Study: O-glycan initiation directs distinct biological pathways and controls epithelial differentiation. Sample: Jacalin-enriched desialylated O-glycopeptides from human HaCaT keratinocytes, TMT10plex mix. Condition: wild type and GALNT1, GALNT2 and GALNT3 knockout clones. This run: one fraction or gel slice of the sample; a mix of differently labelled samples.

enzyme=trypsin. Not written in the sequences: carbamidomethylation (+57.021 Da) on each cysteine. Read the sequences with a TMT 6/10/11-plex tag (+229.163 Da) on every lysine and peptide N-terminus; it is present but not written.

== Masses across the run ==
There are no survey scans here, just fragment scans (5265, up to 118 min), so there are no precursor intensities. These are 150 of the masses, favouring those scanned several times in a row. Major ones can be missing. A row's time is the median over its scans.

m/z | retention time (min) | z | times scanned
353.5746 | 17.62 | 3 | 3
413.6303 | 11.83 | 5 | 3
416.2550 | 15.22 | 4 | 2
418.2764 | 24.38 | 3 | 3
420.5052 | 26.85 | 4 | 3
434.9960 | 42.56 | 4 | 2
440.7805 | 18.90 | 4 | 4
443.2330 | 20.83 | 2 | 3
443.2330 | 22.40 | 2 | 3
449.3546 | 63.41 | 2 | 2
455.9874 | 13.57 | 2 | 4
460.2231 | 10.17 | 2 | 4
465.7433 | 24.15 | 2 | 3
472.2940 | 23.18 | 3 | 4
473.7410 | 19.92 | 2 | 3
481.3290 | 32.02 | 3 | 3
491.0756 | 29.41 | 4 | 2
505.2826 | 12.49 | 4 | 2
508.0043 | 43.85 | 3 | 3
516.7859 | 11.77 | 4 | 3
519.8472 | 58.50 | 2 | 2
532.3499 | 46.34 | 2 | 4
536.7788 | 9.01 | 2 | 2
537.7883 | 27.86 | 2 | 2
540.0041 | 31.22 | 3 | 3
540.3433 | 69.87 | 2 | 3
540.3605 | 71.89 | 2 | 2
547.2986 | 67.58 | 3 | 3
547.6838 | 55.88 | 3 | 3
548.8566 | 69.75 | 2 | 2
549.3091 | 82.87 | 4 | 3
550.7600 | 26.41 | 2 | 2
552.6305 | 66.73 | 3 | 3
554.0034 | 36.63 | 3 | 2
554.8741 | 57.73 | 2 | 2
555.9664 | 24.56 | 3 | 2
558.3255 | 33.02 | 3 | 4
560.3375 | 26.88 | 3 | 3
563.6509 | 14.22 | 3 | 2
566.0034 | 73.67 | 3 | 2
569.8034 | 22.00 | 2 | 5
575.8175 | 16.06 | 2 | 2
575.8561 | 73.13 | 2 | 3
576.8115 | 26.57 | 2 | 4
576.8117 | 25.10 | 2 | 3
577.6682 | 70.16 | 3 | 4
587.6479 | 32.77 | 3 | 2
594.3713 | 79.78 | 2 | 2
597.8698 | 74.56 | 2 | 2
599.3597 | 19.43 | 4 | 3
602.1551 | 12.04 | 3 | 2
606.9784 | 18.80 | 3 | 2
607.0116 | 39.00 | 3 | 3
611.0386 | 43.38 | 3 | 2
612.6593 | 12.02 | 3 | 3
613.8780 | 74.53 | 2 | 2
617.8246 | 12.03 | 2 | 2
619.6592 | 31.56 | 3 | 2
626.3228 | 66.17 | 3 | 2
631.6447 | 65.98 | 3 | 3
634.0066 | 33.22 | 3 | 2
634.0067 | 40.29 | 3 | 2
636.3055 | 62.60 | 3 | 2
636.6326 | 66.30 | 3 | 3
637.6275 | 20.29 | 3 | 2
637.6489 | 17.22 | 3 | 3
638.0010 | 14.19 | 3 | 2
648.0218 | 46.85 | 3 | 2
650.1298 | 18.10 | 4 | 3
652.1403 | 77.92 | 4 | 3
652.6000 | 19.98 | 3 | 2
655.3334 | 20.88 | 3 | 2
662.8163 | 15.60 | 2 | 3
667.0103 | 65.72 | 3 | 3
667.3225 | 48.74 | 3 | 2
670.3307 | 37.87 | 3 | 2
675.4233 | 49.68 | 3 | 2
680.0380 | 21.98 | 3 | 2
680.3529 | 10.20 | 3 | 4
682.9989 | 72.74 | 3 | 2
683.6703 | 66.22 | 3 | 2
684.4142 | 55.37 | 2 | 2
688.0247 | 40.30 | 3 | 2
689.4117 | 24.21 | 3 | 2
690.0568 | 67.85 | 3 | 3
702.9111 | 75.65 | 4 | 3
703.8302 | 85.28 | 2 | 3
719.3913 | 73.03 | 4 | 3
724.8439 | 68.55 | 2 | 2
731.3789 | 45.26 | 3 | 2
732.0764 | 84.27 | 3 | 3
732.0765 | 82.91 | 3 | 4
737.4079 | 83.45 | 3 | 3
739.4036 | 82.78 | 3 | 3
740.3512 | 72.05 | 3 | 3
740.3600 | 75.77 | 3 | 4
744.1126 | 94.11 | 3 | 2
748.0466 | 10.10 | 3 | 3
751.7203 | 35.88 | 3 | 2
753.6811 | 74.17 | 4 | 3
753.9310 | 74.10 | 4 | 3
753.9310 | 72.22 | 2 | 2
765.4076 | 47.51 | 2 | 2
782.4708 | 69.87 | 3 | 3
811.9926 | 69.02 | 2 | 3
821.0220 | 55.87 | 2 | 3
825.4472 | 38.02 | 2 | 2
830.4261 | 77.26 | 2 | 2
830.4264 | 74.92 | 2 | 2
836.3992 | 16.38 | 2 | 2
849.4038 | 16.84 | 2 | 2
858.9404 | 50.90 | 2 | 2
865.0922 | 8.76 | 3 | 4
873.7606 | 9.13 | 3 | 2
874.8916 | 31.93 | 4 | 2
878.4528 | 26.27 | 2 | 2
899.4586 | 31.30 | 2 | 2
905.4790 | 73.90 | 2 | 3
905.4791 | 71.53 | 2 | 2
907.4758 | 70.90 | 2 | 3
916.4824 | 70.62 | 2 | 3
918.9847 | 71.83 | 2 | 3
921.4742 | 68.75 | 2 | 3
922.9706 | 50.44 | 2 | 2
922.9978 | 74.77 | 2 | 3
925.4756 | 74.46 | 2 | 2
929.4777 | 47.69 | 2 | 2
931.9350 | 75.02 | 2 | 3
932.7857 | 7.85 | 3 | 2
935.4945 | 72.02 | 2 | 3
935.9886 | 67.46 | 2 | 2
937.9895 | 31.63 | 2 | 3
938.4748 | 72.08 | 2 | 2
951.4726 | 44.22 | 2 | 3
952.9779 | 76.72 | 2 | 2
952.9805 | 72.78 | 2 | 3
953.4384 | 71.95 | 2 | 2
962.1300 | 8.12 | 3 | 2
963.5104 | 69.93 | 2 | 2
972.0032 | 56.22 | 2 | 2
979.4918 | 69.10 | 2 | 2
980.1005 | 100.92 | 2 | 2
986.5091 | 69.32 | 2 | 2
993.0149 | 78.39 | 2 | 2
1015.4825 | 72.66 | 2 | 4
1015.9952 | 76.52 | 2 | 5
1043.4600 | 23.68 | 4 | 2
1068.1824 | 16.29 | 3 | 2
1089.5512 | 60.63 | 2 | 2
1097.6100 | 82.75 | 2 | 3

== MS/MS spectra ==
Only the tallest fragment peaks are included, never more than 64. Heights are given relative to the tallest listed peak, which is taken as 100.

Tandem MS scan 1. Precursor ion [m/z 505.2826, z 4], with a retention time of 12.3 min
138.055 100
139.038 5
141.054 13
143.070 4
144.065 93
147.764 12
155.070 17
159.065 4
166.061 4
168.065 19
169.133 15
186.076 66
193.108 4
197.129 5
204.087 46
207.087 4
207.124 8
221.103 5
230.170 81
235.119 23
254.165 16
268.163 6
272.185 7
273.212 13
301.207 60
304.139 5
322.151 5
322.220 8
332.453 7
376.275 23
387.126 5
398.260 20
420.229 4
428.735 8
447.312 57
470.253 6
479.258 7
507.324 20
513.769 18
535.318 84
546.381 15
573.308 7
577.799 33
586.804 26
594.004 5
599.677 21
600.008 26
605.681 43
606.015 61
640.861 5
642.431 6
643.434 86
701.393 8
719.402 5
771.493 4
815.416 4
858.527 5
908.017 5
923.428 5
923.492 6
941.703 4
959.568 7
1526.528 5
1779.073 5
Best match: APHPSHTSQPVAK and O-linked sugar of composition HexNAc1 (+203.079 Da), position not fixed by the fragments
Match confidence: 0.90
Source protein: Agrin (AGRN, O00468)
Assignments:
138.06  oxonium HexNAc fragment
144.07  oxonium HexNAc fragment
643.43  y4
535.32  b3
230.17  cleaved tag
186.08  oxonium HexNAc-H2O
606.02  Y0³⁺ M+1
301.21  b1
447.31  y2
204.09  oxonium HexNAc
605.68  Y0³⁺
577.80  b9-H2O²⁺
586.80  b9²⁺
235.12  PH internal
376.28  y1
507.32  a3
398.26  b2
168.07  oxonium HexNAc-2H2O
513.77  b8-H2O²⁺
546.38  y3
169.13  PV-CO internal
273.21  a1
701.39  b5-H2O
207.12  PH-CO internal
428.74  b6²⁺
322.22  y4²⁺
479.26  b7²⁺
959.57  y7
470.25  b7-H2O²⁺
268.16  b3²⁺
640.86  y10²⁺
197.13  PV internal
719.40  b5
322.15  HPS internal
858.53  y6
908.02  Y0²⁺
304.14  HPS-H2O internal
771.49  y5

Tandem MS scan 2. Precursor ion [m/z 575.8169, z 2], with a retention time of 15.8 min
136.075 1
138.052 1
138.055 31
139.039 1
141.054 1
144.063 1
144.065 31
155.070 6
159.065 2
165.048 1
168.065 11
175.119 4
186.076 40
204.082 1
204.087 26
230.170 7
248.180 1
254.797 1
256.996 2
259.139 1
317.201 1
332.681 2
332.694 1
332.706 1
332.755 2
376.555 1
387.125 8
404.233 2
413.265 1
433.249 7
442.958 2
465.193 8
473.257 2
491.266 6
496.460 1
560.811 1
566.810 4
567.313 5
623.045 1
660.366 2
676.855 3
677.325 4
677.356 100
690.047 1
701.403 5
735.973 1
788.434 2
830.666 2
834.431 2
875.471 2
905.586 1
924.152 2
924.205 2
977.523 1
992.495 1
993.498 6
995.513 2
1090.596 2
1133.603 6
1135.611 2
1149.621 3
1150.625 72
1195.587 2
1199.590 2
Best match: SSSPLSSTR
Match confidence: 0.90
Source protein: Endonuclease domain-containing 1 protein (ENDOD1, O94919)
Assignments:
1150.63  precursor
230.17  cleaved tag
491.27  b3
701.40  b5
567.31  precursor-H2O²⁺ M+1
566.81  precursor-H2O²⁺
175.12  y1
788.43  b6
404.23  b2
834.43  y8
660.37  y6
875.47  b7
473.26  b3-H2O
317.20  b1
259.14  y2-NH3

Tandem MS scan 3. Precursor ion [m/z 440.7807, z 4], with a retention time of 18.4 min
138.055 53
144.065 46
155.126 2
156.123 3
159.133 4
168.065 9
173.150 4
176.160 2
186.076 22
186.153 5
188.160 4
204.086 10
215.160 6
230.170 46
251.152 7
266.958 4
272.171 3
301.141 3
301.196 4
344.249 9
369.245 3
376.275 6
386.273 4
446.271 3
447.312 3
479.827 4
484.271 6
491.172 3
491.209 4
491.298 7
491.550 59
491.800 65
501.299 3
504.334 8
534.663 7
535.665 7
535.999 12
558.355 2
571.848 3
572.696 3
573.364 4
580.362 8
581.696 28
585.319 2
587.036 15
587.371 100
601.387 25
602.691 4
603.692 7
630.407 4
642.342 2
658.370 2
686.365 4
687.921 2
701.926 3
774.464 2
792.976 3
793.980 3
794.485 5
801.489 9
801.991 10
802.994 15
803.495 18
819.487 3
Best match: RDTTVKPGAK
Match confidence: 0.90
Source protein: Anterior gradient protein 2 homolog (AGR2, O95994)
Assignments:
587.37  precursor³⁺
230.17  cleaved tag
601.39  y4
504.33  y3
580.36  b6²⁺
251.15  b2²⁺
376.28  y1
484.27  b2-NH3
386.27  b1
686.37  b4-NH3
630.41  y8²⁺
479.83  y5²⁺
301.20  y4²⁺
501.30  b2
447.31  y2
571.85  b6-NH3²⁺
585.32  b3-NH3
687.92  y9²⁺

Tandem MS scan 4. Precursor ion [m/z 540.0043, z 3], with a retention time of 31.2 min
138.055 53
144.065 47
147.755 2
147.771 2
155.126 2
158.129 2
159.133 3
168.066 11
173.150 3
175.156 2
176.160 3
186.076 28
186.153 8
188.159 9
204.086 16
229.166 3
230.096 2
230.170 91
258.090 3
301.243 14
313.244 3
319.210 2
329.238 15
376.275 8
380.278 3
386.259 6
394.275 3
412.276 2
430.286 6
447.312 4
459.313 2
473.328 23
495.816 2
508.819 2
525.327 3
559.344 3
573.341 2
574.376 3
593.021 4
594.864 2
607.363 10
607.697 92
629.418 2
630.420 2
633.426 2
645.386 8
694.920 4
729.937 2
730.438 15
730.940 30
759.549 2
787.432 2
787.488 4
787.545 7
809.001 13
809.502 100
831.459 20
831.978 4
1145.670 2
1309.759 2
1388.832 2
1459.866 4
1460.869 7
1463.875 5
Best match: VTKPCTPK
Match confidence: 0.98
Source protein: Midkine (MDK, P21741)
Assignments:
809.50  precursor²⁺
230.17  cleaved tag
473.33  y2
831.46  y5
329.24  b1
301.24  a1
376.28  y1
645.39  y7²⁺
787.55  b3
430.29  b2
394.28  b3²⁺
574.38  y3
594.86  y6²⁺
1145.67  b6
573.34  b6²⁺
759.55  a3
412.28  b2-H2O

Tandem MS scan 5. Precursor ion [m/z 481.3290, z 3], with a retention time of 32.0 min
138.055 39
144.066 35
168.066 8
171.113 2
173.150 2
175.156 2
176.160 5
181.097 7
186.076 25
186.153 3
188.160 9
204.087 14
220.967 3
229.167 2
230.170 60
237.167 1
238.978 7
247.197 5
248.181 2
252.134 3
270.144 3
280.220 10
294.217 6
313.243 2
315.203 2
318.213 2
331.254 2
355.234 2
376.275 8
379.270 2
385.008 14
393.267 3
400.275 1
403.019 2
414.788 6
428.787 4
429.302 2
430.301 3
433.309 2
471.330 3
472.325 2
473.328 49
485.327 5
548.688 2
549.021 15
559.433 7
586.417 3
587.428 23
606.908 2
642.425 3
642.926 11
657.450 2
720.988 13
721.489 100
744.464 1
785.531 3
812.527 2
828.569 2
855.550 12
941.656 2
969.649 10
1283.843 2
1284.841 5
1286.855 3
Best match: KPTAIPK
Match confidence: 0.85
Source protein: CD99 antigen (CD99, P14209)
Assignments:
721.49  precursor²⁺
230.17  cleaved tag
473.33  y2
587.43  b1
855.55  y6
969.65  b5
376.28  y1
559.43  a1
294.22  b1²⁺
485.33  b5²⁺
428.79  b4²⁺
252.13  PTA-H2O internal
393.27  b3²⁺
785.53  b3
586.42  y3
270.14  PTA internal
941.66  a5
657.45  y4
237.17  y2²⁺

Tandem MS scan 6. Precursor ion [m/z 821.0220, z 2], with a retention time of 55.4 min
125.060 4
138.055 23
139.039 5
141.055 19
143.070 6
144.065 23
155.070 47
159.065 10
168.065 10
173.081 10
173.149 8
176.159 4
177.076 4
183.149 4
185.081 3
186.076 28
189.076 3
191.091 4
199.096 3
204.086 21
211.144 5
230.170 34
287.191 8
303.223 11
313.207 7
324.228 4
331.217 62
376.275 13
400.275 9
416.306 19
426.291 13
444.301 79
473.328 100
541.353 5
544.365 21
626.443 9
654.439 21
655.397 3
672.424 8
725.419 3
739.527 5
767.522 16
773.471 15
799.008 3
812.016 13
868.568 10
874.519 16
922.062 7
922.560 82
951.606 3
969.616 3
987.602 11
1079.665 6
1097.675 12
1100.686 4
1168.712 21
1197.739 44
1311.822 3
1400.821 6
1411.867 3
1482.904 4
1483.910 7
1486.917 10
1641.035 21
Best match: TLPILTTQAPK
Match confidence: 0.99
Source protein: Collagen alpha-1(XII) chain (COL12A1, Q99715)
Assignments:
473.33  y2
444.30  b2
331.22  b1
1197.74  y9
230.17  cleaved tag
654.44  b4
1641.04  precursor
1168.71  b9
544.37  y3
416.31  a2
874.52  y6
767.52  b5
773.47  y5
376.28  y1
426.29  b2-H2O
812.02  precursor-H2O²⁺
1097.68  b8
987.60  y7
303.22  a1
868.57  b6
626.44  a4
672.42  y4
1079.67  b8-H2O
211.14  LP internal
541.35  b3
739.53  a5
183.15  LP-CO internal
1100.69  y8
324.23  LPI internal
969.62  b7
951.61  b7-H2O
655.40  y4-NH3

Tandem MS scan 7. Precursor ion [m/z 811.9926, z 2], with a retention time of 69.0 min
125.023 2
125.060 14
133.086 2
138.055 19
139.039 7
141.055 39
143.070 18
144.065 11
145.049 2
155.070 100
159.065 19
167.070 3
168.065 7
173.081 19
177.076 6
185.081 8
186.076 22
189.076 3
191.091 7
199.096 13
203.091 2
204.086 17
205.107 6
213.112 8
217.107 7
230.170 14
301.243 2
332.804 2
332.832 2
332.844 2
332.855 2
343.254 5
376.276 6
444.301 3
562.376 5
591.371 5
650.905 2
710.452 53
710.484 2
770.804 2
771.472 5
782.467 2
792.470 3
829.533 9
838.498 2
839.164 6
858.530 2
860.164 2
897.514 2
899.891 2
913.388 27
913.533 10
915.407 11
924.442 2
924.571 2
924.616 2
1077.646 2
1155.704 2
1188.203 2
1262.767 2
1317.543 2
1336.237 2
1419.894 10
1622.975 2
Best match: LTFPAVSVK and O-linked sugar of composition HexNAc1 (+203.079 Da), position not fixed by the fragments
Match confidence: 0.90
Source protein: N-acetylglucosamine-1-phosphotransferase subunits alpha/beta (GNPTAB, Q3T906)
Assignments:
710.45  Y0²⁺
186.08  oxonium HexNAc-H2O
138.06  oxonium HexNAc fragment
204.09  oxonium HexNAc
230.17  cleaved tag
144.07  oxonium HexNAc fragment
1419.89  Y0
829.53  y6
168.07  oxonium HexNAc-2H2O
376.28  y1
343.25  b1
591.37  b3
562.38  y3
444.30  b2
1077.65  y8
1622.98  Y1
858.53  b6

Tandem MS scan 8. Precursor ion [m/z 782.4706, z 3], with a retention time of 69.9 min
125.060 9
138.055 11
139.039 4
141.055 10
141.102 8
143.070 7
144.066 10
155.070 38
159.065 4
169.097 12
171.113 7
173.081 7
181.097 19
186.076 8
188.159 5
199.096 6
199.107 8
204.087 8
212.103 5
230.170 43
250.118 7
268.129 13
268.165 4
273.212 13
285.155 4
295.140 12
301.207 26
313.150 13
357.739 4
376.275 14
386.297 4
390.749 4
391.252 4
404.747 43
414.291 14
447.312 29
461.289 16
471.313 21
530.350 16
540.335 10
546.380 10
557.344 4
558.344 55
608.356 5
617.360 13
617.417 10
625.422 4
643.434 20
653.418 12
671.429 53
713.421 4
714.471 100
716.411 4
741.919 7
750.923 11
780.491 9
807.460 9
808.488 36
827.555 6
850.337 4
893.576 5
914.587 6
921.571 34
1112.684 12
Best match: ALGSLHLPTNPTSLPAVAK
Match confidence: 0.99
Source protein: Lysosomal Pro-X carboxypeptidase (PRCP, P42785)
Assignments:
714.47  y5
558.34  b4
671.43  b5
230.17  cleaved tag
404.75  b6²⁺
808.49  b6
921.57  b7
447.31  y2
301.21  b1
471.31  b3
643.43  a5
181.10  PT-H2O internal
461.29  b7²⁺
530.35  a4
376.28  y1
414.29  b2
273.21  a1
313.15  PTN internal
617.36  b10²⁺
169.10  PA internal
295.14  PTN-H2O internal
1112.68  y9
653.42  b5-H2O
750.92  b13-H2O²⁺
540.34  b4-H2O
546.38  y3
617.42  y4
780.49  a6
807.46  b14-H2O²⁺
141.10  PA-CO internal
199.11  PT internal
171.11  LG internal
827.56  y6
914.59  y7
608.36  b10-H2O²⁺
212.10  NP internal
893.58  a7
357.74  y5²⁺
268.17  PAV internal
386.30  a2
716.41  b12²⁺

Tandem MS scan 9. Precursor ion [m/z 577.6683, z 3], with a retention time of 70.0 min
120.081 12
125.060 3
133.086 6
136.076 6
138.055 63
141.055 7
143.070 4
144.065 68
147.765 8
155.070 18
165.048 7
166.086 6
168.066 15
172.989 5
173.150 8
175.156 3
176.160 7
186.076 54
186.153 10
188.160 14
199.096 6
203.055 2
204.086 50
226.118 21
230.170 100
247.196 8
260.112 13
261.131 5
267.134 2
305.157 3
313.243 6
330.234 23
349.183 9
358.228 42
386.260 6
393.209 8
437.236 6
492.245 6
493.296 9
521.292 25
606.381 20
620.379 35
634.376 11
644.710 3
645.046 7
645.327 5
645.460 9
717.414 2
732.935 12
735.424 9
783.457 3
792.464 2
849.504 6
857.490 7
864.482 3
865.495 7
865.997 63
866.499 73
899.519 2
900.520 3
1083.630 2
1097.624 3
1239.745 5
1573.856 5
Best match: QYLTFKPQTF
Match confidence: 0.99
Source protein: N-acetylgalactosaminyltransferase 7 (GALNT7, Q86SF2)
Assignments:
230.17  cleaved tag
866.50  precursor²⁺ M+1
866.00  precursor²⁺
358.23  b1
620.38  b6²⁺
521.29  b2
330.23  a1
606.38  a3
120.08  immonium F
732.94  b8²⁺
634.38  b3
493.30  a2
735.42  b4
136.08  immonium Y
849.50  y5
166.09  y1
492.25  y4
1239.75  b6
1097.62  y7
783.46  b9²⁺
864.48  b5-H2O
267.13  y2
717.41  b4-H2O

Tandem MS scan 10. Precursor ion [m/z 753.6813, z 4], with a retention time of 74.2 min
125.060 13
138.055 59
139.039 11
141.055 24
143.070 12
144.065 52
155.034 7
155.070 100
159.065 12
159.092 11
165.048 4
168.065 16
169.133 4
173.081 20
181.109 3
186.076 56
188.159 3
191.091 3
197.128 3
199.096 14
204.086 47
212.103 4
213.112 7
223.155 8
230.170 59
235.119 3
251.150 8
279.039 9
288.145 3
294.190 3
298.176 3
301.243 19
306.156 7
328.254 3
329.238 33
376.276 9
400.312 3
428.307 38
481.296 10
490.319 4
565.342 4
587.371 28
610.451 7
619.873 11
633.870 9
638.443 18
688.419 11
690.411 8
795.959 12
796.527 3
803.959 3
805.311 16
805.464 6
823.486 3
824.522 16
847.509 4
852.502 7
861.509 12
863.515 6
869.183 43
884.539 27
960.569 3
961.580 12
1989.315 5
Best match: VVPLWHPAHLQTLPVTPNK and O-linked sugar of composition HexNAc2 (+406.159 Da), position not fixed by the fragments
Match confidence: 0.90
Source protein: Polypeptide N-acetylgalactosaminyltransferase 5 (GALNT5, Q7Z7M9)
Assignments:
230.17  cleaved tag
138.06  oxonium HexNAc fragment
186.08  oxonium HexNAc-H2O
144.07  oxonium HexNAc fragment
204.09  oxonium HexNAc
869.18  Y0³⁺
428.31  b2
329.24  b1
587.37  y3
884.54  y6
301.24  a1
638.44  b4
168.07  oxonium HexNAc-2H2O
824.52  b5
861.51  b13²⁺
795.96  b12-H2O²⁺
961.58  b6
688.42  y4
159.09  immonium W
481.30  b6²⁺
633.87  b9²⁺
376.28  y1
223.16  HL-CO internal
690.41  b10²⁺
251.15  HL internal
852.50  b13-H2O²⁺
610.45  a4
306.16  HPA internal
212.10  PN internal
565.34  b8²⁺
490.32  y2
169.13  VP-CO internal
400.31  a2
235.12  HP internal
796.53  a5
294.19  y3²⁺
197.13  VP internal
298.18  PVT internal

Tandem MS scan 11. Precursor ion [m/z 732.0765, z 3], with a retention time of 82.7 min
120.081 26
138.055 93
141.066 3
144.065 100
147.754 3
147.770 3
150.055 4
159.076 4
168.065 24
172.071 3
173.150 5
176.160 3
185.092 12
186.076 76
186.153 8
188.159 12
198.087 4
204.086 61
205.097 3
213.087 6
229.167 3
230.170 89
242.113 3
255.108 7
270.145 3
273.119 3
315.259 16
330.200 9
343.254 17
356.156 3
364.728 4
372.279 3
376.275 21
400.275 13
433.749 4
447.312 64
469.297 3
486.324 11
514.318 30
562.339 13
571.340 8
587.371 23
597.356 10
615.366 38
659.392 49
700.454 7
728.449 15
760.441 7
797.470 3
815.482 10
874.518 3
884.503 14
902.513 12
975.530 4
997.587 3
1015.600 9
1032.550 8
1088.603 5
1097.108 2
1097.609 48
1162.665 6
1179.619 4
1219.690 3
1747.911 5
Best match: LGNTISSLFGGGTTPDAK
Match confidence: 0.99
Source protein: Hypoxia up-regulated protein 1 (HYOU1, Q9Y4L1)
Assignments:
230.17  cleaved tag
447.31  y2
659.39  y4
1097.61  precursor²⁺
615.37  b4
514.32  b3
120.08  immonium F
587.37  a4
376.28  y1
343.25  b1
315.26  a1
728.45  b5
884.50  b7-H2O
400.28  b2
562.34  y3
902.51  b7
486.32  a3
597.36  b4-H2O
815.48  b6
330.20  y4²⁺
1015.60  b8
1032.55  y9
760.44  y5
700.45  a5
255.11  GNT-H2O internal
1162.67  b9
1747.91  b16
975.53  y8
1179.62  y10
797.47  b6-H2O
1219.69  b10
372.28  a2
997.59  b8-H2O
874.52  a7
273.12  GNT internal
172.07  GGG internal

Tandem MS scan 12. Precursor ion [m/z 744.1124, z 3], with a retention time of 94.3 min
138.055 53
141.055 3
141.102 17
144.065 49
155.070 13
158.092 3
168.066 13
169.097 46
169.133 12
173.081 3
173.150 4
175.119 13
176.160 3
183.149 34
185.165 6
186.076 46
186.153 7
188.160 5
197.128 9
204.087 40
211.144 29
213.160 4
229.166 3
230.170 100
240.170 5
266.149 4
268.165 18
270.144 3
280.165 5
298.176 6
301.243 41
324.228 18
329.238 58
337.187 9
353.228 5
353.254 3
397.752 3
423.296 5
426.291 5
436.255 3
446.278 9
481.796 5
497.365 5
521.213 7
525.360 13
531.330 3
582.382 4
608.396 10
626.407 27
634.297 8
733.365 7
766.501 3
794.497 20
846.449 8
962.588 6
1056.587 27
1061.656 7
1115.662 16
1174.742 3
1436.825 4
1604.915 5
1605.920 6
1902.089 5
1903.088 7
Best match: VPVTPAPAVIPILVIACDR
Match confidence: 0.99
Source protein: Alpha-1,3-mannosyl-glycoprotein 2-beta-N-acetylglucosaminyltransferase (MGAT1, P26572)
Assignments:
230.17  cleaved tag
329.24  b1
301.24  a1
626.41  b4
1056.59  y9
794.50  b6
268.17  PAV internal
324.23  IPI internal
1115.66  precursor²⁺
175.12  y1
525.36  b3
608.40  b4-H2O
337.19  PAPA internal
634.30  y5
846.45  y7
733.37  y6
521.21  y4
1903.09  y18 M+1
1061.66  b9
298.18  PVT internal
962.59  b8
1605.92  y15 M+1
426.29  b2
280.17  PVT-H2O internal
1902.09  y18
423.30  VIPI internal
1604.92  y15
497.37  a3
1436.83  y13
266.15  PAP internal
1174.74  b10
158.09  y1-NH3
270.14  TPA internal
436.26  PAPAV internal
766.50  a6

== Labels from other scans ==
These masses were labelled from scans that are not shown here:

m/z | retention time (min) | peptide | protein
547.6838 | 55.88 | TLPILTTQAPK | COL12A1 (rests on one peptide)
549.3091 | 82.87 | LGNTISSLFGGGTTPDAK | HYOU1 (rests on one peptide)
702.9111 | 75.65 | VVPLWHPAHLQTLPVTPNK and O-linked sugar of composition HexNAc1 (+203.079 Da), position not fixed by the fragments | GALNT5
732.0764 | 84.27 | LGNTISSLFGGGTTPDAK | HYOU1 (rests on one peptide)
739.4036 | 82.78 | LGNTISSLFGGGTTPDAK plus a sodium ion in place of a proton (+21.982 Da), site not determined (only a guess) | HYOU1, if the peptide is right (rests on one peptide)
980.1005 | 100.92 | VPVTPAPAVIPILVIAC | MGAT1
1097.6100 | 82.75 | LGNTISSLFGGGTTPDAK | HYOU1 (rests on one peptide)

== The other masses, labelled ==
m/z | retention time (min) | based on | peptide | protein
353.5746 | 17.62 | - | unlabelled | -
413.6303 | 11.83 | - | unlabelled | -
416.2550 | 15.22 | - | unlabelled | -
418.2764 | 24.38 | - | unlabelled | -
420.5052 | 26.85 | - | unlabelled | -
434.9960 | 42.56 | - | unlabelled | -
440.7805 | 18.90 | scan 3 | RDTTVKPGAK | AGR2
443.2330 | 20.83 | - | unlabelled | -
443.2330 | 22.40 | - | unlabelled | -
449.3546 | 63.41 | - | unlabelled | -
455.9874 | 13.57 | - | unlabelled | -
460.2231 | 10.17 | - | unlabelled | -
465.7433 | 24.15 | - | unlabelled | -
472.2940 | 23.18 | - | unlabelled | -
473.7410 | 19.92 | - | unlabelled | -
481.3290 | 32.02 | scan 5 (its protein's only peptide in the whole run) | KPTAIPK | CD99 (rests on one peptide)
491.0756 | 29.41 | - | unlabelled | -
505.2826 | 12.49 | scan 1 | APHPSHTSQPVAK and O-linked sugar of composition HexNAc1 (+203.079 Da), position not fixed by the fragments | AGRN
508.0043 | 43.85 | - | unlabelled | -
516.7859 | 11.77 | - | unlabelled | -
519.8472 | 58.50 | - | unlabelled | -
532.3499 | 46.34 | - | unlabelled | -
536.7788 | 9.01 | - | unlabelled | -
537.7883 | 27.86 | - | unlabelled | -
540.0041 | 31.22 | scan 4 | VTKPCTPK | MDK
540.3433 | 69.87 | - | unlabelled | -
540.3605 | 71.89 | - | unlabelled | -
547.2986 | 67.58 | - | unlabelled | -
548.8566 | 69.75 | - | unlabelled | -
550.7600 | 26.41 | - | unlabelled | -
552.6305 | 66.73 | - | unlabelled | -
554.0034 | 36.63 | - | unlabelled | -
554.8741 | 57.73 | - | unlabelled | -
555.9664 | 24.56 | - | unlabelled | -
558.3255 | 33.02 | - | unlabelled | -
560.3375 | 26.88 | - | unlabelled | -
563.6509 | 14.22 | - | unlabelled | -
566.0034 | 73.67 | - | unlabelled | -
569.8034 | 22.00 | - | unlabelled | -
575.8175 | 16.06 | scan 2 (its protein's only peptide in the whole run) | SSSPLSSTR | ENDOD1 (rests on one peptide)
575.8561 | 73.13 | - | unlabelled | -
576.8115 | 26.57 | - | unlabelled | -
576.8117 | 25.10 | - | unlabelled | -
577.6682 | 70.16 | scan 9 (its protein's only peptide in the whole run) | QYLTFKPQTF | GALNT7 (rests on one peptide)
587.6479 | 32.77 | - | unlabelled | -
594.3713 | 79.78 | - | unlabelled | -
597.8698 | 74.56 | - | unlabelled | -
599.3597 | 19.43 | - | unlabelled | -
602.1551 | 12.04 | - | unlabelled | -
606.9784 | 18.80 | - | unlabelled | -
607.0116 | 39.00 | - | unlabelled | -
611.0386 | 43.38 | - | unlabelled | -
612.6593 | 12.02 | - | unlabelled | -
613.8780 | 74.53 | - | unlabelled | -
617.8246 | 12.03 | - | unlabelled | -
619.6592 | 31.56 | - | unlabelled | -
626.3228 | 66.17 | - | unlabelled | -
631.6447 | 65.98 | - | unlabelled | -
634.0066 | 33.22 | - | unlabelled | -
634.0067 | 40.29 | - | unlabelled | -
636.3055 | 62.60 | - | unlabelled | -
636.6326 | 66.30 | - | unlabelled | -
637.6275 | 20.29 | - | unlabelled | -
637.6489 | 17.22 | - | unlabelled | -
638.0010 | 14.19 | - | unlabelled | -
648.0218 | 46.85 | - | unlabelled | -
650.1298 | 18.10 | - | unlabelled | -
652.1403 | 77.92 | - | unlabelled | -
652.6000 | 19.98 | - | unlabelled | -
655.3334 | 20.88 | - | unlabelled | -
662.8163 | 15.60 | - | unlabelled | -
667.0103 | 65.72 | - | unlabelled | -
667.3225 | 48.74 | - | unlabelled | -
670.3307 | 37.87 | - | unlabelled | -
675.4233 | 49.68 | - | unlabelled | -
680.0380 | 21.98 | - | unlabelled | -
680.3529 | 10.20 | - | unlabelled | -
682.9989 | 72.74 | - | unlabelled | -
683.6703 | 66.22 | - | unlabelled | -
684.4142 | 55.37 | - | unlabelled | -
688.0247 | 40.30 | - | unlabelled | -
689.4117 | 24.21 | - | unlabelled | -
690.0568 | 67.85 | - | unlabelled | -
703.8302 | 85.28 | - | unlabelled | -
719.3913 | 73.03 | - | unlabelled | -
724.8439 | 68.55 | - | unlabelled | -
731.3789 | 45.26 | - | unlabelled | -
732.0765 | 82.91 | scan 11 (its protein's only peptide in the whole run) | LGNTISSLFGGGTTPDAK | HYOU1 (rests on one peptide)
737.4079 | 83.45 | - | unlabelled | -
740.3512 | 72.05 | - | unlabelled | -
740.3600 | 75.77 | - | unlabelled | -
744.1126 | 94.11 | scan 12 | VPVTPAPAVIPILVIACDR | MGAT1
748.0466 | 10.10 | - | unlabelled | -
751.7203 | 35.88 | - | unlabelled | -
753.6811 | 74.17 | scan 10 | VVPLWHPAHLQTLPVTPNK and O-linked sugar of composition HexNAc2 (+406.159 Da), position not fixed by the fragments | GALNT5
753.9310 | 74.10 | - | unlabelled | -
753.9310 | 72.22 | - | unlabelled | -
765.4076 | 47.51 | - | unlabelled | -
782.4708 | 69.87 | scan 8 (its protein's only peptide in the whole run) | ALGSLHLPTNPTSLPAVAK | PRCP (rests on one peptide)
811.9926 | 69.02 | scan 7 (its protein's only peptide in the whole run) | LTFPAVSVK with O-linked sugar of composition HexNAc1 (+203.079 Da) (unlocalised) | GNPTAB (rests on one peptide)
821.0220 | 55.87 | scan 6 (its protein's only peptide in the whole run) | TLPILTTQAPK | COL12A1 (rests on one peptide)
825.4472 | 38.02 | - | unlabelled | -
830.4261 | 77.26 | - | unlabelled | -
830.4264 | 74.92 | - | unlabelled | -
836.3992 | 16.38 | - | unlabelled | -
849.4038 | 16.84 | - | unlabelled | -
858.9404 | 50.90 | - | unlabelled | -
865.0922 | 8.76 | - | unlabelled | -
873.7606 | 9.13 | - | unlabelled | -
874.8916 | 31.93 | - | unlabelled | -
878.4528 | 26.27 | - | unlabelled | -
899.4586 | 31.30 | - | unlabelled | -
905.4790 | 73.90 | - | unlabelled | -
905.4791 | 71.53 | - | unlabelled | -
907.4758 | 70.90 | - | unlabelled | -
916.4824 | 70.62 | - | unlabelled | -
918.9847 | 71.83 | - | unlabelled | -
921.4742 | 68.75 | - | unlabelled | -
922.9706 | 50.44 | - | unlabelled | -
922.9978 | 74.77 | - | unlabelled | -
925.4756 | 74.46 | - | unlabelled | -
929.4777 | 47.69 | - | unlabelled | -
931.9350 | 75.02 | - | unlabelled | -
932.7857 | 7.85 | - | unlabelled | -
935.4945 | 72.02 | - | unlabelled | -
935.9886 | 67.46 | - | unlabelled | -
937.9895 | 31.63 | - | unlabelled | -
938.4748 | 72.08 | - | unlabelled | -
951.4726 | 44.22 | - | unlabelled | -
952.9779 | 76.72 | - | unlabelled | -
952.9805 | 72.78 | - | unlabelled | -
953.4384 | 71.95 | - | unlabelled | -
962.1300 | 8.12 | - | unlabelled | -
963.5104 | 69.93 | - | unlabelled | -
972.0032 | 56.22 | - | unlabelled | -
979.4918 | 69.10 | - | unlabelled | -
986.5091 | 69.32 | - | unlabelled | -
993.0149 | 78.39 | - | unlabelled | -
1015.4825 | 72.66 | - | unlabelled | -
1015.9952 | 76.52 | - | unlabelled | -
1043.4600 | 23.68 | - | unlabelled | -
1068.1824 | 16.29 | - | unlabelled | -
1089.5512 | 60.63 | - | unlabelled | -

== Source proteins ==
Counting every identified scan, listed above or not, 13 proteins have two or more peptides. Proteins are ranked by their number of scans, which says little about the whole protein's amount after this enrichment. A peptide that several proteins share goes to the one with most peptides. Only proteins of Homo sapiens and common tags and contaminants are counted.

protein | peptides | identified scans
Polypeptide N-acetylgalactosaminyltransferase 5 (GALNT5, Q7Z7M9) | 6 | 23
CD44 antigen (CD44, P16070) | 2 | 8
Alpha-1,3-mannosyl-glycoprotein 2-beta-N-acetylglucosaminyltransferase (MGAT1, P26572) | 3 | 7
Midkine (MDK, P21741) | 2 | 6
Anterior gradient protein 2 homolog (AGR2, O95994) | 2 | 5
Matrix-remodeling-associated protein 5 (MXRA5, Q9NR99) | 2 | 4
Agrin (AGRN, O00468) | 2 | 4
Glucosidase 2 subunit beta (PRKCSH, P14314) | 2 | 4
Junctional adhesion molecule A (F11R, Q9Y624) | 2 | 3
Endoplasmic reticulum resident protein 44 (ERP44, Q9BS26) | 2 | 2
Transport and Golgi organization protein 1 homolog (MIA3, Q5JRA6) | 2 | 2
Alpha-N-acetylgalactosaminide alpha-2,6-sialyltransferase 1 (ST6GALNAC1, Q9NSC7) | 2 | 2
Membrane cofactor protein (CD46, P15529) | 2 | 2